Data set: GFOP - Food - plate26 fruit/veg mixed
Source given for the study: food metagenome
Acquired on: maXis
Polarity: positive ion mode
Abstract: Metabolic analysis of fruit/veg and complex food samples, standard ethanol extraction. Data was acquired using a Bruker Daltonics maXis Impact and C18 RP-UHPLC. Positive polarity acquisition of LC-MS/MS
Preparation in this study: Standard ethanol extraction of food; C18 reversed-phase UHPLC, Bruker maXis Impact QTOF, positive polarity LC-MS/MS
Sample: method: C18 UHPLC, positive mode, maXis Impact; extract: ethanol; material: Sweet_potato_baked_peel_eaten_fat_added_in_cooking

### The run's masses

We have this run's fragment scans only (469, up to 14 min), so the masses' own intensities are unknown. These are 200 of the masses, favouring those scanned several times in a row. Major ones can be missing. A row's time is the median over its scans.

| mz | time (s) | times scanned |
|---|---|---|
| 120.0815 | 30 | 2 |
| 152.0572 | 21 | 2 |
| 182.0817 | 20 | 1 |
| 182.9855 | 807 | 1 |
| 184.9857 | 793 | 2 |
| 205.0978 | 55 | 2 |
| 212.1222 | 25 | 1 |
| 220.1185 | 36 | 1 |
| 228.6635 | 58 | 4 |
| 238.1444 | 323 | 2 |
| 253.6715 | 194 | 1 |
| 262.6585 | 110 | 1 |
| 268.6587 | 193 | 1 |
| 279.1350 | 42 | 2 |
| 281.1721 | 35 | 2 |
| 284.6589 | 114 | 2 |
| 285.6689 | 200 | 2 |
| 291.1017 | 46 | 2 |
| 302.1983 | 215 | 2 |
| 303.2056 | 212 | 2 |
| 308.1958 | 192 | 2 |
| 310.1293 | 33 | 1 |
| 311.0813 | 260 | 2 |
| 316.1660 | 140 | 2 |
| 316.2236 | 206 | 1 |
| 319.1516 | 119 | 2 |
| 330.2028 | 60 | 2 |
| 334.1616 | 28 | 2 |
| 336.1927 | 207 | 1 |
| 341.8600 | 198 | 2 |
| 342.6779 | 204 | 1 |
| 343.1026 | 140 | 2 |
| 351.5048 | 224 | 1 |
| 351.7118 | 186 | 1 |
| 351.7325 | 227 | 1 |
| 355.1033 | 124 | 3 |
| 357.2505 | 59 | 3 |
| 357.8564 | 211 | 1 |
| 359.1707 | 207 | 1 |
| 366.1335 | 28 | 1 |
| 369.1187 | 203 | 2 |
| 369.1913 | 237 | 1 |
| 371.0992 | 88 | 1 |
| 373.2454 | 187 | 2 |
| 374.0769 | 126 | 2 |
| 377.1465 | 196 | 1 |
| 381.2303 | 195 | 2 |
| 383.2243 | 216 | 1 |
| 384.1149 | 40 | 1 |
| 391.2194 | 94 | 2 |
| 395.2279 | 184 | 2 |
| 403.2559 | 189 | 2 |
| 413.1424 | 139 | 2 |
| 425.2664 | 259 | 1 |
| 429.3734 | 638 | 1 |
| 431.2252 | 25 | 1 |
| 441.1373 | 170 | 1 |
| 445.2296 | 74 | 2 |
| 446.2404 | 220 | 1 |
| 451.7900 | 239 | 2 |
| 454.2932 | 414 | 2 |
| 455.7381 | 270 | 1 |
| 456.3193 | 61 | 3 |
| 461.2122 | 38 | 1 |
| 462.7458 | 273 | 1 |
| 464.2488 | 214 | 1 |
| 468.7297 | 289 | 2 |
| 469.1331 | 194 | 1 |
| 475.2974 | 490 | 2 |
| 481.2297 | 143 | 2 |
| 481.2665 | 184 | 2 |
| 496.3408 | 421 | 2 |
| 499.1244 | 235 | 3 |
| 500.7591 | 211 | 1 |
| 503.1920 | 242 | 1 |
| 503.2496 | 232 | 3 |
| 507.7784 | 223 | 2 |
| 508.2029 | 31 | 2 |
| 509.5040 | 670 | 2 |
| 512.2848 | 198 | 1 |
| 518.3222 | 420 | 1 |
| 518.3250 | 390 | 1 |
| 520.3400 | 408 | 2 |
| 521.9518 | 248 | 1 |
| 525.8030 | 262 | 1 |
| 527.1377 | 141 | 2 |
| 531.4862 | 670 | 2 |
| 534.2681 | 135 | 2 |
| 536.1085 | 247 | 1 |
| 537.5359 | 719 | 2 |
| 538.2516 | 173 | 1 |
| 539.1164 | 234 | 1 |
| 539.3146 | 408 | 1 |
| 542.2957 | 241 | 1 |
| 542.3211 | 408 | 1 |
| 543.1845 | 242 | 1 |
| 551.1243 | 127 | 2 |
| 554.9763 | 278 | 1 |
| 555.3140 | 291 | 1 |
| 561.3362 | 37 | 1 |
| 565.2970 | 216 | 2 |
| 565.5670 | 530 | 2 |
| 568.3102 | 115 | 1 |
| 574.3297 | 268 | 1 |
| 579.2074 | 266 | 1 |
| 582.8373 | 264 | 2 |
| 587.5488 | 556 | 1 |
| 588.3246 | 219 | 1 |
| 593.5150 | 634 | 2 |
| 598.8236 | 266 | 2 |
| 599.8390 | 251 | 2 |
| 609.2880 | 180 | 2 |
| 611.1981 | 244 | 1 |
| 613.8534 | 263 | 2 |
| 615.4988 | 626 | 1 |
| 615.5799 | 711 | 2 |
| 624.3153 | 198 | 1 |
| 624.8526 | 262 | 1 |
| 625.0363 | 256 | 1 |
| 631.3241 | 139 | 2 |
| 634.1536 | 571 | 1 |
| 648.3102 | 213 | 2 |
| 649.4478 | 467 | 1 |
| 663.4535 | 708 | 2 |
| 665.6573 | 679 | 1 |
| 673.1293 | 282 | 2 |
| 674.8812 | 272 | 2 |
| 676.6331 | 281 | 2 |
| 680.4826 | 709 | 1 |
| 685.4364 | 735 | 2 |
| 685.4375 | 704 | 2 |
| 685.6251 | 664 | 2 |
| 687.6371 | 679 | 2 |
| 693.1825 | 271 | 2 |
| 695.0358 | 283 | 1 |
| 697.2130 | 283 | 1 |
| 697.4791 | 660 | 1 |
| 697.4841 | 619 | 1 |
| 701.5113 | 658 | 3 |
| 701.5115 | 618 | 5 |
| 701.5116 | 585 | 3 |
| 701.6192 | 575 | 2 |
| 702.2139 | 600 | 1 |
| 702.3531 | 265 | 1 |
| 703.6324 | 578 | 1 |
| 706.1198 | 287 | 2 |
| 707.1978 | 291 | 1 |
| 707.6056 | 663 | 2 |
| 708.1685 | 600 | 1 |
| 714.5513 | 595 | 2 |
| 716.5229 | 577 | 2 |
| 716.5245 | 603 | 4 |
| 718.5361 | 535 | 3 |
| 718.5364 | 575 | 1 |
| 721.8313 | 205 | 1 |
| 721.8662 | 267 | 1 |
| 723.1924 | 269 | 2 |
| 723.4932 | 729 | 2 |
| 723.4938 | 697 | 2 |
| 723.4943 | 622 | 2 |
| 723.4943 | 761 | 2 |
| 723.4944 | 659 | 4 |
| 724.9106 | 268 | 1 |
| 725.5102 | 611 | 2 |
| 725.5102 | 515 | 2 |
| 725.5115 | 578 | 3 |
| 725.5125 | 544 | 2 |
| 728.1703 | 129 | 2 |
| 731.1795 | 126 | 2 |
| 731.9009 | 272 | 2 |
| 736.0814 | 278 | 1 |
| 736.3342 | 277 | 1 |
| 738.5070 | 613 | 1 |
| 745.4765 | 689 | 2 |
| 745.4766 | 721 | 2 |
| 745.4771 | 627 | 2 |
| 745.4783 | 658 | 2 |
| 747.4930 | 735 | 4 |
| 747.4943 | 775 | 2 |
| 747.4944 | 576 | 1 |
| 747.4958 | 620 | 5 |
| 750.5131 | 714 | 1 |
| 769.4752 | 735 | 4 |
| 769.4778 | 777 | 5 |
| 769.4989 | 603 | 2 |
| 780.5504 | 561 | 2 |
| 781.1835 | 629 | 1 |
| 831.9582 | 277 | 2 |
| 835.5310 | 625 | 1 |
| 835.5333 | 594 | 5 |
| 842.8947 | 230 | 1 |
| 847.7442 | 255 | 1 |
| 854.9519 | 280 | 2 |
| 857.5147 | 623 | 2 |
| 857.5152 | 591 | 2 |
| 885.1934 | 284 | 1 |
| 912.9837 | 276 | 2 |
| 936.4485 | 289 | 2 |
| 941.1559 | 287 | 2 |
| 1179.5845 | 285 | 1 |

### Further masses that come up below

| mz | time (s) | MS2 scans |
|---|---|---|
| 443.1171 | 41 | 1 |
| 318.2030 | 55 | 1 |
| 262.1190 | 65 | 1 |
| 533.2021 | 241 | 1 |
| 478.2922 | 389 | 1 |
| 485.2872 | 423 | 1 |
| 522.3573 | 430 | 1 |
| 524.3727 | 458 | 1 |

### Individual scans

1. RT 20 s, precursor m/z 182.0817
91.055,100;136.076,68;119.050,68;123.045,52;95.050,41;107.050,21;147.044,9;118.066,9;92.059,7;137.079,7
Putatively Tyrosine (C9H11NO3, [M+H]+): NC(Cc1ccc(O)cc1)C(=O)O. (Organic acids and derivatives / Carboxylic acids and derivatives).
Peak assignments:
  147.044 = C9H7O2+ (loss of H2O + NH3)
  136.076 = C8H10NO+ tyrosine immonium
  123.045 = C7H7O2+ (loss of C2H5NO)
  119.050 = C8H7O+ (loss of CH5NO2)
  118.066 = C8H8N+ (loss of CH2O2 + H2O)
  107.050 = C7H7O+ hydroxybenzyl
  95.050 = C6H7O+ (*c1ccc(O)cc1)
  91.055 = C7H7+ benzyl/tropylium

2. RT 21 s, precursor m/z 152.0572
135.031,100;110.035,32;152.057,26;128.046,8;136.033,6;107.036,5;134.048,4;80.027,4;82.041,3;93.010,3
Level 2: guanine | C5H5N5O | [M+H]+ | c1nc2nc(N)nc(O)c2[nH]1 Could also be Isoguanine (Nc1nc(=O)[nH]c2nc[nH]c12). Compound class: Imidazopyrimidines.
Peak assignments:
  152.057 = precursor
  135.031 = C5H3N4O+ (loss of NH3)
  134.048 = C5H4N5+ (loss of H2O)
  110.035 = C4H4N3O+ (loss of CH2N2)

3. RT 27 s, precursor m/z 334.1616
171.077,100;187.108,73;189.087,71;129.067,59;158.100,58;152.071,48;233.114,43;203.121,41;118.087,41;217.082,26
[M+H]+ of C13H23N3O7; a weak lead is Thr-Asp-Val, CC(C)C(NC(=O)C(CC(=O)O)NC(=O)C(N)C(C)O)C(=O)O or something close to it. (p = 0.65).
Peak assignments:
  233.114 = C9H17N2O5+
  217.082 = C8H13N2O5+
  189.087 = C7H13N2O4+
  187.108 = C8H15N2O3+
  171.077 = C7H11N2O3+
  152.071 = C8H10NO2+
  129.067 = C5H9N2O2+
  118.087 = C5H12NO2+

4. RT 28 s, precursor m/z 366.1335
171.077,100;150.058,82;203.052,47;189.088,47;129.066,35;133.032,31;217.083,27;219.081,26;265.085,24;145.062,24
[M+H]+ of C13H23N3O7S; a weak lead is Thr-Asp-Met, CSCCC(NC(=O)C(CC(=O)O)NC(=O)C(N)C(C)O)C(=O)O or something close to it. (p = 0.69).
Peak assignments:
  265.085 = C9H17N2O5S+
  219.081 = C8H15N2O3S+
  217.083 = C8H13N2O5+
  203.052 = C10H9N3S+•
  189.088 = C7H13N2O4+
  171.077 = C7H11N2O3+
  150.058 = C5H12NO2S+
  145.062 = C5H9N2O3+
  133.032 = C5H9O2S+
  129.066 = C5H9N2O2+

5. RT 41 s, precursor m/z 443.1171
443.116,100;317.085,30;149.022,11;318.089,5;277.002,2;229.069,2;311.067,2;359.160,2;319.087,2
[M+Na]+ of C17H24O12; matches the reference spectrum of Cc1occc(=O)c1OC1OC(COC2OCC(O)(CO)C2O)C(O)C(O)C1O. No standard was run, so an isomer is possible. Compound class: Organic oxygen compounds / Organooxygen compounds.
Peak assignments:
  443.116 = precursor
  317.085 = C11H18NaO9+
  229.069 = C8H14NaO6+
  149.022 = C6H6NaO3+

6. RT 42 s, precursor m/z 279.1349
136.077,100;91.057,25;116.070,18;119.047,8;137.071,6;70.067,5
tyrosyl-proline, C14H18N2O4, [M+H]+, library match (level 2). SMILES C1(C(=O)O)CCCN1C(=O)C(N)Cc1ccc(O)cc1. Compound class: Organic acids and derivatives > Carboxylic acids and derivatives.
Peak assignments:
  136.077 = C8H10NO+ tyrosine immonium

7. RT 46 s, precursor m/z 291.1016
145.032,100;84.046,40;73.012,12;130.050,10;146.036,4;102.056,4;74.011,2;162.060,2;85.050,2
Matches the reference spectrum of Glutamyl-S-allylcysteine. Formula C11H18N2O5S, ion [M+H]+, structure C=CCSCC(NC(=O)CCC(N)C(=O)O)C(=O)O. Regioisomers cannot be ruled out by MS2. Belongs to Carboxylic acids and derivatives.
Peak assignments:
  145.032 = C6H9O2S+ (*C(CSCC=C)C(=O)O)
  130.050 = C5H8NO3+ (*C(=O)CCC(N)C(=O)O)
  73.012 = C3H5S+

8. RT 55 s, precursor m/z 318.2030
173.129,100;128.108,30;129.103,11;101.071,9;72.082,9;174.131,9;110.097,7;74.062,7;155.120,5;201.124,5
[M+H]+ of C14H27N3O5; a weak lead is Thr-Val-Val, CC(C)C(NC(=O)C(NC(=O)C(N)C(C)O)C(C)C)C(=O)O or something close to it. (p = 0.56). Class: Polypeptides.
Peak assignments:
  201.124 = C9H17N2O3+
  173.129 = C8H17N2O2+
  129.103 = C6H13N2O+
  128.108 = C7H14NO+
  110.097 = C7H12N+
  101.071 = C4H9N2O+

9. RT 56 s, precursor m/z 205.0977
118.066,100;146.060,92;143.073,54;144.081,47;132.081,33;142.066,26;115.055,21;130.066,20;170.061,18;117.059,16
Tryptophan, C11H12N2O2, [M+H]+, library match (level 2). SMILES c1cccc2c(CC(N)C(=O)O)c[nH]c12 No standard was run, so an isomer is possible. Compound class: Organoheterocyclic compounds / Indoles and derivatives.
Peak assignments:
  170.061 = C11H8NO+ (loss of H2O + NH3)
  146.060 = C9H8NO+ (loss of C2H5NO)
  144.081 = C10H10N+ (loss of CH3NO2)
  143.073 = C10H9N+•
  142.066 = C10H8N+ (loss of CH5NO2)
  132.081 = C9H10N+ (*Cc1c[nH]c2ccccc12)
  130.066 = C9H8N+ indolylmethyl (quinolinium)
  118.066 = C8H8N+ (*c1c[nH]c2ccccc12)
  115.055 = C9H7+ (loss of C2H6N2O2)

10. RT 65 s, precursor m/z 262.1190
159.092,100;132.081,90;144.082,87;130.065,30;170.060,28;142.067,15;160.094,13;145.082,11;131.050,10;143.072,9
Likely Trp-gly, NC(Cc1c[nH]c2ccccc12)C(=O)NCC(=O)O or a close isomer (C13H15N3O3, [M+H]+). (p = 0.88). Class: Carboxylic acids and derivatives.
Peak assignments:
  170.060 = C11H8NO+ (loss of C2H8N2O2)
  159.092 = C10H11N2+
  144.082 = C10H10N+
  143.072 = C7H11O3+
  132.081 = C9H10N+
  131.050 = C9H7O+
  130.065 = C9H8N+

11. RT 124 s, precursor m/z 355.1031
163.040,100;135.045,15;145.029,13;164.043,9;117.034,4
Level 2: Chlorogenic Acid | C16H18O9 | [M+H]+ | O=C(C=Cc1ccc(O)c(O)c1)OC1CC(O)(C(=O)O)CC(O)C1O Could also be Cryptochlorogenic acid (O=C(C=Cc1ccc(O)c(O)c1)OC1C(O)CC(O)(C(=O)O)CC1O). Belongs to Organic oxygen compounds / Organooxygen compounds.
Peak assignments:
  163.040 = C9H7O3+
  145.029 = C9H5O2+
  135.045 = C8H7O2+
  117.034 = C8H5O+

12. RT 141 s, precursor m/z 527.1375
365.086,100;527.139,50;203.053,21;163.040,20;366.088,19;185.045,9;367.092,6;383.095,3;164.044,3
[M+Na]+ of C21H28O14; a weak lead is 6-Caffeoylsucrose, O=C(C=Cc1ccc(O)c(O)c1)OCC1OC(OC2(CO)OC(CO)C(O)C2O)C(O)C(O)C1O or something close to it. (p = 0.52). Class: Cinnamic acids and derivatives.
Peak assignments:
  527.139 = precursor
  365.086 = C15H18NaO9+
  203.053 = C6H12NaO6+
  185.045 = C8H9O5+
  163.040 = C9H7O3+
Ranked candidates for C21H28O14 [M+Na]+:
  6-Caffeoylsucrose, O=C(C=Cc1ccc(O)c(O)c1)OCC1OC(OC2(CO)OC(CO)C(O)C2O)C(O)C(O)C1O 0.18
  O=C(C=Cc1ccc(O)c(O)c1)OC1C(CO)OC(OC2(CO)OC(CO)C(O)C2O)C(O)C1O 0.11
  something else 0.71

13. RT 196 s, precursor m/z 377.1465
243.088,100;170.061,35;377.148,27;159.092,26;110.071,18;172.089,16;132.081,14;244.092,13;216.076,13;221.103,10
[M+H]+ of C17H20N4O6; best candidate, uncertain: Riboflavin, Cc1cc2nc3c(=O)[nH]c(=O)nc-3n(CC(O)C(O)C(O)CO)c2cc1C. (p = 0.58). Class: Pteridines and derivatives.
Peak assignments:
  377.148 = precursor
  172.089 = C10H10N3+
  170.061 = C11H8NO+
  159.092 = C10H11N2+
  132.081 = C9H10N+
  110.071 = C5H8N3+
Ranked candidates for C17H20N4O6 [M+H]+:
  Riboflavin, Cc1cc2nc3c(=O)[nH]c(=O)nc-3n(CC(O)C(O)C(O)CO)c2cc1C 0.58
  Cc1ccc2c(nc3c(=O)[nH]c(=O)nc-3n2CC(O)C(O)C(O)CO)c1C 0.06
  something else 0.36

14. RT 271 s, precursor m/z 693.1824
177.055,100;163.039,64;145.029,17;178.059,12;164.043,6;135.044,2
[M+H]+ of C35H32O15; a weak lead is COc1cc(C=CC(=O)OC2C(OC(=O)C=Cc3ccc(O)c(O)c3)CC(O)(C(=O)O)CC2OC(=O)C=Cc2ccc(O)c(O)c2)ccc1O or something close to it. (p = 0.53). Class: Organooxygen compounds.
Peak assignments:
  177.055 = C10H9O3+
  163.039 = C9H7O3+
  145.029 = C9H5O2+
Ranked candidates for C35H32O15 [M+H]+:
  COc1cc(C=CC(=O)OC2C(OC(=O)C=Cc3ccc(O)c(O)c3)CC(O)(C(=O)O)CC2OC(=O)C=Cc2ccc(O)c(O)c2)ccc1O 0.36
  COc1cc(C=CC(=O)OC2CC(O)(C(=O)O)CC(OC(=O)C=Cc3ccc(O)c(O)c3)C2OC(=O)C=Cc2ccc(O)c(O)c2)ccc1O (in silico) 0.09
  something else 0.55

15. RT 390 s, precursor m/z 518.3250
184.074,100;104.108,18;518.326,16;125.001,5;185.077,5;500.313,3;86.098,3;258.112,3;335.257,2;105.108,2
Fragments are those of a lysophosphatidylcholine. Mass fits LPC 18:3, C26H48NO7P, as [M+H]+.
Peak assignments:
  518.326 = precursor
  184.074 = C5H15NO4P+
  125.001 = C2H6O4P+
  104.108 = C5H14NO+

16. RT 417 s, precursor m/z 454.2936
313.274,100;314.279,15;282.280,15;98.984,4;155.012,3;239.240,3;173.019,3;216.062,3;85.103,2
lysophosphatidylethanolamine; LPE 16:0; C21H44NO7P; [M+H]+.
Peak assignments:
  313.274 = C19H37O3+
  282.280 = C18H36NO+

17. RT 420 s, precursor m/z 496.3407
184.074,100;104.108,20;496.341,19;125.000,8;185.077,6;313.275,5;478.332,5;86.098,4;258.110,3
Level 3: LPC 16:0 | C24H50NO7P | [M+H]+.
Peak assignments:
  496.341 = precursor
  478.332 = C24H49NO6P+ (loss of H2O)
  313.275 = C19H37O3+
  184.074 = C5H15NO4P+
  125.000 = C2H6O4P+
  104.108 = C5H14NO+
  86.098 = C5H12N+

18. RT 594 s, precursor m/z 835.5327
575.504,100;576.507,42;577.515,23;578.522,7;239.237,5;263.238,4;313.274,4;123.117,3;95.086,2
Tentatively the lipid PI 34:2 (C43H79O13P, [M+H]+). (p = 0.64).
Peak assignments:
  575.504 = C37H67O4+
  313.274 = C19H37O3+
  263.238 = C18H31O+
  239.237 = C16H31O+

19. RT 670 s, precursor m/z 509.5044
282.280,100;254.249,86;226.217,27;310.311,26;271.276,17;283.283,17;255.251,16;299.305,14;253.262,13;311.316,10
[M+H]+ of C32H64N2O2; a weak lead is N-[2-(tetradecanoylamino)ethyl]hexadecanamide, CCCCCCCCCCCCCCCC(=O)NCCNC(=O)CCCCCCCCCCCCC or something close to it. (p = 0.50). Class: Fatty Acyls.
Peak assignments:
  310.311 = C20H40NO+
  282.280 = C18H36NO+
  271.276 = C16H35N2O+
  254.249 = C16H32NO+
  226.217 = C14H28NO+

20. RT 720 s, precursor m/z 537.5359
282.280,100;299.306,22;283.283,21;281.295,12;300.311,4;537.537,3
[M+H]+ of C34H68N2O2; a weak lead is N-[2-(hexadecanoylamino)ethyl]hexadecanamide, CCCCCCCCCCCCCCCC(=O)NCCNC(=O)CCCCCCCCCCCCCCC or something close to it. (p = 0.68). Class: Fatty Acyls.
Peak assignments:
  537.537 = precursor
  299.306 = C18H39N2O+
  282.280 = C18H36NO+
  281.295 = C18H37N2+

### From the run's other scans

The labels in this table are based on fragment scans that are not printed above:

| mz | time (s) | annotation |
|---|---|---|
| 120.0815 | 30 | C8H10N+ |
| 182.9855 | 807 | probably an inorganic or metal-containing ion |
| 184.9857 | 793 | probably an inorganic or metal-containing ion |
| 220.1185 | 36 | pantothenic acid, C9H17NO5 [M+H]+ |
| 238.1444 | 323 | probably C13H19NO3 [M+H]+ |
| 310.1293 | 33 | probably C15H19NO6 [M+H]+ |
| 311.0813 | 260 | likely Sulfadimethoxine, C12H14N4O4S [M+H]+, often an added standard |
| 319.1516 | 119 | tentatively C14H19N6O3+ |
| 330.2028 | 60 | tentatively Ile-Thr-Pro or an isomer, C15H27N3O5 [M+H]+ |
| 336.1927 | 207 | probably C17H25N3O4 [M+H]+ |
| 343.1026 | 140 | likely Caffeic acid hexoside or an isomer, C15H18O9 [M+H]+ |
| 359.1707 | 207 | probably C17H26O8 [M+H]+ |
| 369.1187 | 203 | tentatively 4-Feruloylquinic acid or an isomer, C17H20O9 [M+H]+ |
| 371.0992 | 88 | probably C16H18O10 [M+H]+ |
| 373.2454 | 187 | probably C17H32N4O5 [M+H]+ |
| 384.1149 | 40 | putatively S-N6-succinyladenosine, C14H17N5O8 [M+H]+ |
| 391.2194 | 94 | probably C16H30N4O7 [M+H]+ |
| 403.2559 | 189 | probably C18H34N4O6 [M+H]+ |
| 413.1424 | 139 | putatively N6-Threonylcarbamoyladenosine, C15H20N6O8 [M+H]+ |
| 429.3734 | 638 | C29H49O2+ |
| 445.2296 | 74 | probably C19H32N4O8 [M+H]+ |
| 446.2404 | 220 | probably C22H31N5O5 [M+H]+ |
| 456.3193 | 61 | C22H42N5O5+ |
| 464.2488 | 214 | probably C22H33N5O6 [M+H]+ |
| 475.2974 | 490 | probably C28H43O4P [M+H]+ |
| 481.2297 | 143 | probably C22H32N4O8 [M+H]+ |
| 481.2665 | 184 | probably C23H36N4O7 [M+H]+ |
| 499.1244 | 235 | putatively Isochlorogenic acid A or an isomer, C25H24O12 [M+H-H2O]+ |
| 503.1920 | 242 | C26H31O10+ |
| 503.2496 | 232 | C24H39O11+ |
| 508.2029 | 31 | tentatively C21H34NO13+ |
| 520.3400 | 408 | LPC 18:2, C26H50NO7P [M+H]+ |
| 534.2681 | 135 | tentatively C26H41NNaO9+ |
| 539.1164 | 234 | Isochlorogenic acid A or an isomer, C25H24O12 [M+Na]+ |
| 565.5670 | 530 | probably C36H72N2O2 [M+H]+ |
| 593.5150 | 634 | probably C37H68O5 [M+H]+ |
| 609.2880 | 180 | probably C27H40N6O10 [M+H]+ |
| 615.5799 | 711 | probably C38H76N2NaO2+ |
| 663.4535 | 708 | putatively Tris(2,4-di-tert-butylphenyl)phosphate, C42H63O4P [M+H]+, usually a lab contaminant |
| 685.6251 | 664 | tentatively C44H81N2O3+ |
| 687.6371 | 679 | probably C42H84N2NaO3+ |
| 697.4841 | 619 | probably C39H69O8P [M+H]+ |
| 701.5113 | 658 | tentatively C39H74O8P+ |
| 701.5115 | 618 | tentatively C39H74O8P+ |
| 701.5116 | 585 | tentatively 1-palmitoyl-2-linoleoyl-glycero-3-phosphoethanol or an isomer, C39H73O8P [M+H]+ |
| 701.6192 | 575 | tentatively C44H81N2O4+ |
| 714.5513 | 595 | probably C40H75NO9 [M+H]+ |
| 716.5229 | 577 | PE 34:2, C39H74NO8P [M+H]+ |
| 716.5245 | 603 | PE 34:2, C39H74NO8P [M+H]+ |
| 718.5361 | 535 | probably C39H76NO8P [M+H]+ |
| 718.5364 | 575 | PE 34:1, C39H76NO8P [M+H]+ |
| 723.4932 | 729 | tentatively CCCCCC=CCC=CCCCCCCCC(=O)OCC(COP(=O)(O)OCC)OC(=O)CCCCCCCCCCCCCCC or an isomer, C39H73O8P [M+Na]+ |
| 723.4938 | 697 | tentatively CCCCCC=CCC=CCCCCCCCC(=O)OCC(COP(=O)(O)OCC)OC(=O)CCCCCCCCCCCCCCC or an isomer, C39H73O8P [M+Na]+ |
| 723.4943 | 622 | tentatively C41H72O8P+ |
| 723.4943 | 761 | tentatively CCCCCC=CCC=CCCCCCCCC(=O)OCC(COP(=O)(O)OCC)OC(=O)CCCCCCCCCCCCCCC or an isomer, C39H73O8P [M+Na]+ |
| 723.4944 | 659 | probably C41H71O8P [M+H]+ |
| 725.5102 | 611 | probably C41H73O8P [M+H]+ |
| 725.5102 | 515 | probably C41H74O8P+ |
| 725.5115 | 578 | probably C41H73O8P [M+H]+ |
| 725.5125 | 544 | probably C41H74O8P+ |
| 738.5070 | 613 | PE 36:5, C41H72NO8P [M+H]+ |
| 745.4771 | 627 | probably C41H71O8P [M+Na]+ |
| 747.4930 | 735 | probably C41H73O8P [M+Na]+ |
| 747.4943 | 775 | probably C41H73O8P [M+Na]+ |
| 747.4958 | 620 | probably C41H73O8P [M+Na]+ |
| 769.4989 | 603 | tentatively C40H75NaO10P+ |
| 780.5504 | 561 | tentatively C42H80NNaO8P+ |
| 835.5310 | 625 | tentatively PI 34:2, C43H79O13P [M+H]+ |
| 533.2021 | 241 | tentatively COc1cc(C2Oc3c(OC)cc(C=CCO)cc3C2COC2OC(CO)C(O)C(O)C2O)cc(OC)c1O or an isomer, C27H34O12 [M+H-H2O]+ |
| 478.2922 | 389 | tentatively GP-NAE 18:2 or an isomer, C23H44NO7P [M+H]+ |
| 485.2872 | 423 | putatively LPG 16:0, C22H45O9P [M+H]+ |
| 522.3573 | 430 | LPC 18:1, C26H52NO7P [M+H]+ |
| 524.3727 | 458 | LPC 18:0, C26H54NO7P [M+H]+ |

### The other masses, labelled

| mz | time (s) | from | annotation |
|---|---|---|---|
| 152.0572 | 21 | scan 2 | putatively guanine or an isomer, C5H5N5O [M+H]+ |
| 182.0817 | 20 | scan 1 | putatively Tyrosine, C9H11NO3 [M+H]+ |
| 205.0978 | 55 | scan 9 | putatively Tryptophan, C11H12N2O2 [M+H]+ |
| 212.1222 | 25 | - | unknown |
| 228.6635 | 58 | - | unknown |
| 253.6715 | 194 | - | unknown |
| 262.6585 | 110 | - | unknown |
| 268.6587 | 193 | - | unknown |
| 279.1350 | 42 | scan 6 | putatively tyrosyl-proline, C14H18N2O4 [M+H]+ |
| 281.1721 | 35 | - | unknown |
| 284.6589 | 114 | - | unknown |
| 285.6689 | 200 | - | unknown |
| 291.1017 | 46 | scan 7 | putatively Glutamyl-S-allylcysteine, C11H18N2O5S [M+H]+ |
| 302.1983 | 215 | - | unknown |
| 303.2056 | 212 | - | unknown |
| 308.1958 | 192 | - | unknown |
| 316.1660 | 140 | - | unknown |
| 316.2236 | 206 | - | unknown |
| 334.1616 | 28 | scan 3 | tentatively Thr-Asp-Val or an isomer, C13H23N3O7 [M+H]+ |
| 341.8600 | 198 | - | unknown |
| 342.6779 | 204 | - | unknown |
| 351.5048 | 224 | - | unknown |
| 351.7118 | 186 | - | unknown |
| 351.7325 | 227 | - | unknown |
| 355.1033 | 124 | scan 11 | putatively Chlorogenic Acid or an isomer, C16H18O9 [M+H]+ |
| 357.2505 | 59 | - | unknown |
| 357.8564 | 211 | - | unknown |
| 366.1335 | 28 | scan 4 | tentatively Thr-Asp-Met or an isomer, C13H23N3O7S [M+H]+ |
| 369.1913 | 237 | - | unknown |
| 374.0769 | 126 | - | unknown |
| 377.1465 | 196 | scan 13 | tentatively Riboflavin, C17H20N4O6 [M+H]+ |
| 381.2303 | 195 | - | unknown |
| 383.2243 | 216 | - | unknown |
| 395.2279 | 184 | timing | probably [M+Na]+ of the molecule that gives 373.2454 (C17H32N4O5) |
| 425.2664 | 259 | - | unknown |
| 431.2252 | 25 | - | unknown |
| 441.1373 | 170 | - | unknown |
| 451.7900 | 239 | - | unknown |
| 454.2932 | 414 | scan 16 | LPE 16:0, C21H44NO7P [M+H]+ |
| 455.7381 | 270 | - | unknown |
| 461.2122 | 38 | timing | probably [2M+Na]+ of the molecule that gives 220.1185 (pantothenic acid) |
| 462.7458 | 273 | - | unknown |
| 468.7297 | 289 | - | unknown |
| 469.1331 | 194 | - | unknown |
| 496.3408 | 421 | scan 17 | LPC 16:0, C24H50NO7P [M+H]+ |
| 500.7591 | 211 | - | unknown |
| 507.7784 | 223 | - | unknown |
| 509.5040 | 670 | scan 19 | tentatively N-[2-(tetradecanoylamino)ethyl]hexadecanamide or an isomer, C32H64N2O2 [M+H]+, usually a lab contaminant |
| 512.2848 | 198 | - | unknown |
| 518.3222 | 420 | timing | probably [M+Na]+ of the molecule that gives 496.3408 (LPC 16:0) |
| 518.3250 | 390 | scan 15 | LPC 18:3, C26H48NO7P [M+H]+ |
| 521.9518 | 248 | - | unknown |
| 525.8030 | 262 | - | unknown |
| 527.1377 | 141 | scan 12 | tentatively 6-Caffeoylsucrose or an isomer, C21H28O14 [M+Na]+ |
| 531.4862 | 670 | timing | probably [M+Na]+ of the molecule that gives 509.5040 (C32H64N2O2), usually a lab contaminant |
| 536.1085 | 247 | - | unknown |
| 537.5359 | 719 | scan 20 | tentatively N-[2-(hexadecanoylamino)ethyl]hexadecanamide or an isomer, C34H68N2O2 [M+H]+, usually a lab contaminant |
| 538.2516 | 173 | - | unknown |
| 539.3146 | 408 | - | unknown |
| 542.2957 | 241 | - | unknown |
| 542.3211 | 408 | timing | probably [M+Na]+ of the molecule that gives 520.3400 (LPC 18:2) |
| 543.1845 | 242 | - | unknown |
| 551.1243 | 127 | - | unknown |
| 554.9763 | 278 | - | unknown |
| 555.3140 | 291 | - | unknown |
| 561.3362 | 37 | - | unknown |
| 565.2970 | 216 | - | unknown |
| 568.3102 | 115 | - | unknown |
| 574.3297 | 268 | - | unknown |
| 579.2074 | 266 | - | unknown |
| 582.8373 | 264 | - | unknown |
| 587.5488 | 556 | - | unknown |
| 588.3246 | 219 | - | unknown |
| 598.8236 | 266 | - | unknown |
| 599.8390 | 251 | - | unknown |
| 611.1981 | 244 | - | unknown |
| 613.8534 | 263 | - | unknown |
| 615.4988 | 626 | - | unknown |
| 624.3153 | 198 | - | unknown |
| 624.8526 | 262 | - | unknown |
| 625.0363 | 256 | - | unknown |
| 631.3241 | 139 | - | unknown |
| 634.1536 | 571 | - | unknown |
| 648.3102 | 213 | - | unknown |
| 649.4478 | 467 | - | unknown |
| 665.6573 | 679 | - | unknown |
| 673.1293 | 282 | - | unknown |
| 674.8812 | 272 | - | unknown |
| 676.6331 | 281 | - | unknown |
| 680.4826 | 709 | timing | probably [M+NH4]+ of the molecule that gives 663.4535 (putatively Tris(2,4-di-tert-butylphenyl)phosphate), usually a lab contaminant |
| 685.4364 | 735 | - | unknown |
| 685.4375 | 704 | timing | probably [M+Na]+ of the molecule that gives 663.4535 (putatively Tris(2,4-di-tert-butylphenyl)phosphate), usually a lab contaminant |
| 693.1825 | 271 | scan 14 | tentatively COc1cc(C=CC(=O)OC2C(OC(=O)C=Cc3ccc(O)c(O)c3)CC(O)(C(=O)O)CC2OC(=O)C=Cc2ccc(O)c(O)c2)ccc1O or an isomer, C35H32O15 [M+H]+ |
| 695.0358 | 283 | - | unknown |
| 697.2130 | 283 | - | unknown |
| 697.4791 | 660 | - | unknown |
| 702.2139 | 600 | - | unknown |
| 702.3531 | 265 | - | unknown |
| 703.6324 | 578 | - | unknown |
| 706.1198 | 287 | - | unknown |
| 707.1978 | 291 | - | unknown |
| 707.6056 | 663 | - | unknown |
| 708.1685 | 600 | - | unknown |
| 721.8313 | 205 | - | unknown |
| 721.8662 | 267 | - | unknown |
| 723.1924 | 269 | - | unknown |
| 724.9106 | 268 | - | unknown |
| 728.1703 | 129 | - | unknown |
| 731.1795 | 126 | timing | probably [2M+Na]+ of the molecule that gives 355.1033 (putatively Chlorogenic Acid or an isomer) |
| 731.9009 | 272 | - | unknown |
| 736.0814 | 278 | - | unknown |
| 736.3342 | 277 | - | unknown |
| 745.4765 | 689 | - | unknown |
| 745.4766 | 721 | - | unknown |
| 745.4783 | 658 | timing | probably [M+Na]+ of the molecule that gives 723.4944 (C41H71O8P) |
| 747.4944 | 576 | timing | probably [M+Na]+ of the molecule that gives 725.5115 (C41H73O8P) |
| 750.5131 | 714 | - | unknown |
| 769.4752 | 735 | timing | probably [M+2Na-H]+ of the molecule that gives 747.4930 (C41H73O8P) |
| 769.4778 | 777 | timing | probably [M+2Na-H]+ of the molecule that gives 747.4943 (C41H73O8P) |
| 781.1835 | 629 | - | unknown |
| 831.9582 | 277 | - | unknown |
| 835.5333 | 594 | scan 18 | tentatively PI 34:2, C43H79O13P [M+H]+ |
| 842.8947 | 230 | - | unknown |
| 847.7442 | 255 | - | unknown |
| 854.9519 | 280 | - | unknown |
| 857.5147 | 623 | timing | probably [M+Na]+ of the molecule that gives 835.5310 (tentatively PI 34:2) |
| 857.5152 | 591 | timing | probably [M+Na]+ of the molecule that gives 835.5333 (tentatively PI 34:2) |
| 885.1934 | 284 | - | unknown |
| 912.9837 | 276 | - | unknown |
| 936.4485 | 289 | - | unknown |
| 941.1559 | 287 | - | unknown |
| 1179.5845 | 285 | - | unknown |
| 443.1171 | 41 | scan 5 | putatively Cc1occc(=O)c1OC1OC(COC2OCC(O)(CO)C2O)C(O)C(O)C1O or an isomer, C17H24O12 [M+Na]+ |
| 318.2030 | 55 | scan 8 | tentatively Thr-Val-Val or an isomer, C14H27N3O5 [M+H]+ |
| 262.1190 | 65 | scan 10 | likely Trp-gly or an isomer, C13H15N3O3 [M+H]+ |

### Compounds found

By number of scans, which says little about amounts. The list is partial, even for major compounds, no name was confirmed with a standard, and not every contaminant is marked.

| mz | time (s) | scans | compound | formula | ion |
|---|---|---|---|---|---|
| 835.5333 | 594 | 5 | tentatively PI 34:2 | C43H79O13P | [M+H]+ |
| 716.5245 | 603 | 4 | PE 34:2 | C39H74NO8P | [M+H]+ |
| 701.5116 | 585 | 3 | tentatively 1-palmitoyl-2-linoleoyl-glycero-3-phosphoethanol or an isomer | C39H73O8P | [M+H]+ |
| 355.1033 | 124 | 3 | putatively Chlorogenic Acid or an isomer | C16H18O9 | [M+H]+ |
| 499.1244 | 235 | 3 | putatively Isochlorogenic acid A or an isomer | C25H24O12 | [M+H-H2O]+ |
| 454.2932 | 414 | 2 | LPE 16:0 | C21H44NO7P | [M+H]+ |
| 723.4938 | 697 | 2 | tentatively CCCCCC=CCC=CCCCCCCCC(=O)OCC(COP(=O)(O)OCC)OC(=O)CCCCCCCCCCCCCCC or an isomer | C39H73O8P | [M+Na]+ |
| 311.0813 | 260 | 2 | likely Sulfadimethoxine, often an added standard | C12H14N4O4S | [M+H]+ |
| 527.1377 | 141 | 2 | tentatively 6-Caffeoylsucrose or an isomer | C21H28O14 | [M+Na]+ |
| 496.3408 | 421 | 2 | LPC 16:0 | C24H50NO7P | [M+H]+ |
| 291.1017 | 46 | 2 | putatively Glutamyl-S-allylcysteine | C11H18N2O5S | [M+H]+ |
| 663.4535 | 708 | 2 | putatively Tris(2,4-di-tert-butylphenyl)phosphate, usually a lab contaminant | C42H63O4P | [M+H]+ |
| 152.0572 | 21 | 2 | putatively guanine or an isomer | C5H5N5O | [M+H]+ |
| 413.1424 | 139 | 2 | putatively N6-Threonylcarbamoyladenosine | C15H20N6O8 | [M+H]+ |
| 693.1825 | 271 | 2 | tentatively COc1cc(C=CC(=O)OC2C(OC(=O)C=Cc3ccc(O)c(O)c3)CC(O)(C(=O)O)CC2OC(=O)C=Cc2ccc(O)c(O)c2)ccc1O or an isomer | C35H32O15 | [M+H]+ |
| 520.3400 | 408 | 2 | LPC 18:2 | C26H50NO7P | [M+H]+ |
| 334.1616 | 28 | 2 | tentatively Thr-Asp-Val or an isomer | C13H23N3O7 | [M+H]+ |
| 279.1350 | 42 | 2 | putatively tyrosyl-proline | C14H18N2O4 | [M+H]+ |
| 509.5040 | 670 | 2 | tentatively N-[2-(tetradecanoylamino)ethyl]hexadecanamide or an isomer, usually a lab contaminant | C32H64N2O2 | [M+H]+ |
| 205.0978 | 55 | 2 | putatively Tryptophan | C11H12N2O2 | [M+H]+ |
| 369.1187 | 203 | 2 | tentatively 4-Feruloylquinic acid or an isomer | C17H20O9 | [M+H]+ |
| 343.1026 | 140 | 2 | likely Caffeic acid hexoside or an isomer | C15H18O9 | [M+H]+ |
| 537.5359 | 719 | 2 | tentatively N-[2-(hexadecanoylamino)ethyl]hexadecanamide or an isomer, usually a lab contaminant | C34H68N2O2 | [M+H]+ |
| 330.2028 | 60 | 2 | tentatively Ile-Thr-Pro or an isomer | C15H27N3O5 | [M+H]+ |
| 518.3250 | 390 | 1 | LPC 18:3 | C26H48NO7P | [M+H]+ |
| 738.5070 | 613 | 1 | PE 36:5 | C41H72NO8P | [M+H]+ |
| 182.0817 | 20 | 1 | putatively Tyrosine | C9H11NO3 | [M+H]+ |
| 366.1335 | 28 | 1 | tentatively Thr-Asp-Met or an isomer | C13H23N3O7S | [M+H]+ |
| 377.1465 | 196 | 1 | tentatively Riboflavin | C17H20N4O6 | [M+H]+ |
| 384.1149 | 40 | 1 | putatively S-N6-succinyladenosine | C14H17N5O8 | [M+H]+ |
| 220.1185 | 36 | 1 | pantothenic acid | C9H17NO5 | [M+H]+ |
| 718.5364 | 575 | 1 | PE 34:1 | C39H76NO8P | [M+H]+ |
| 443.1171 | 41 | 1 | putatively Cc1occc(=O)c1OC1OC(COC2OCC(O)(CO)C2O)C(O)C(O)C1O or an isomer | C17H24O12 | [M+Na]+ |
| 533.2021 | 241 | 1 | tentatively COc1cc(C2Oc3c(OC)cc(C=CCO)cc3C2COC2OC(CO)C(O)C(O)C2O)cc(OC)c1O or an isomer | C27H34O12 | [M+H-H2O]+ |
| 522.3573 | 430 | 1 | LPC 18:1 | C26H52NO7P | [M+H]+ |
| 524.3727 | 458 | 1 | LPC 18:0 | C26H54NO7P | [M+H]+ |
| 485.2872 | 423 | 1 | putatively LPG 16:0 | C22H45O9P | [M+H]+ |
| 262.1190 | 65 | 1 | likely Trp-gly or an isomer | C13H15N3O3 | [M+H]+ |
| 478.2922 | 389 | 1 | tentatively GP-NAE 18:2 or an isomer | C23H44NO7P | [M+H]+ |
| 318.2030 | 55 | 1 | tentatively Thr-Val-Val or an isomer | C14H27N3O5 | [M+H]+ |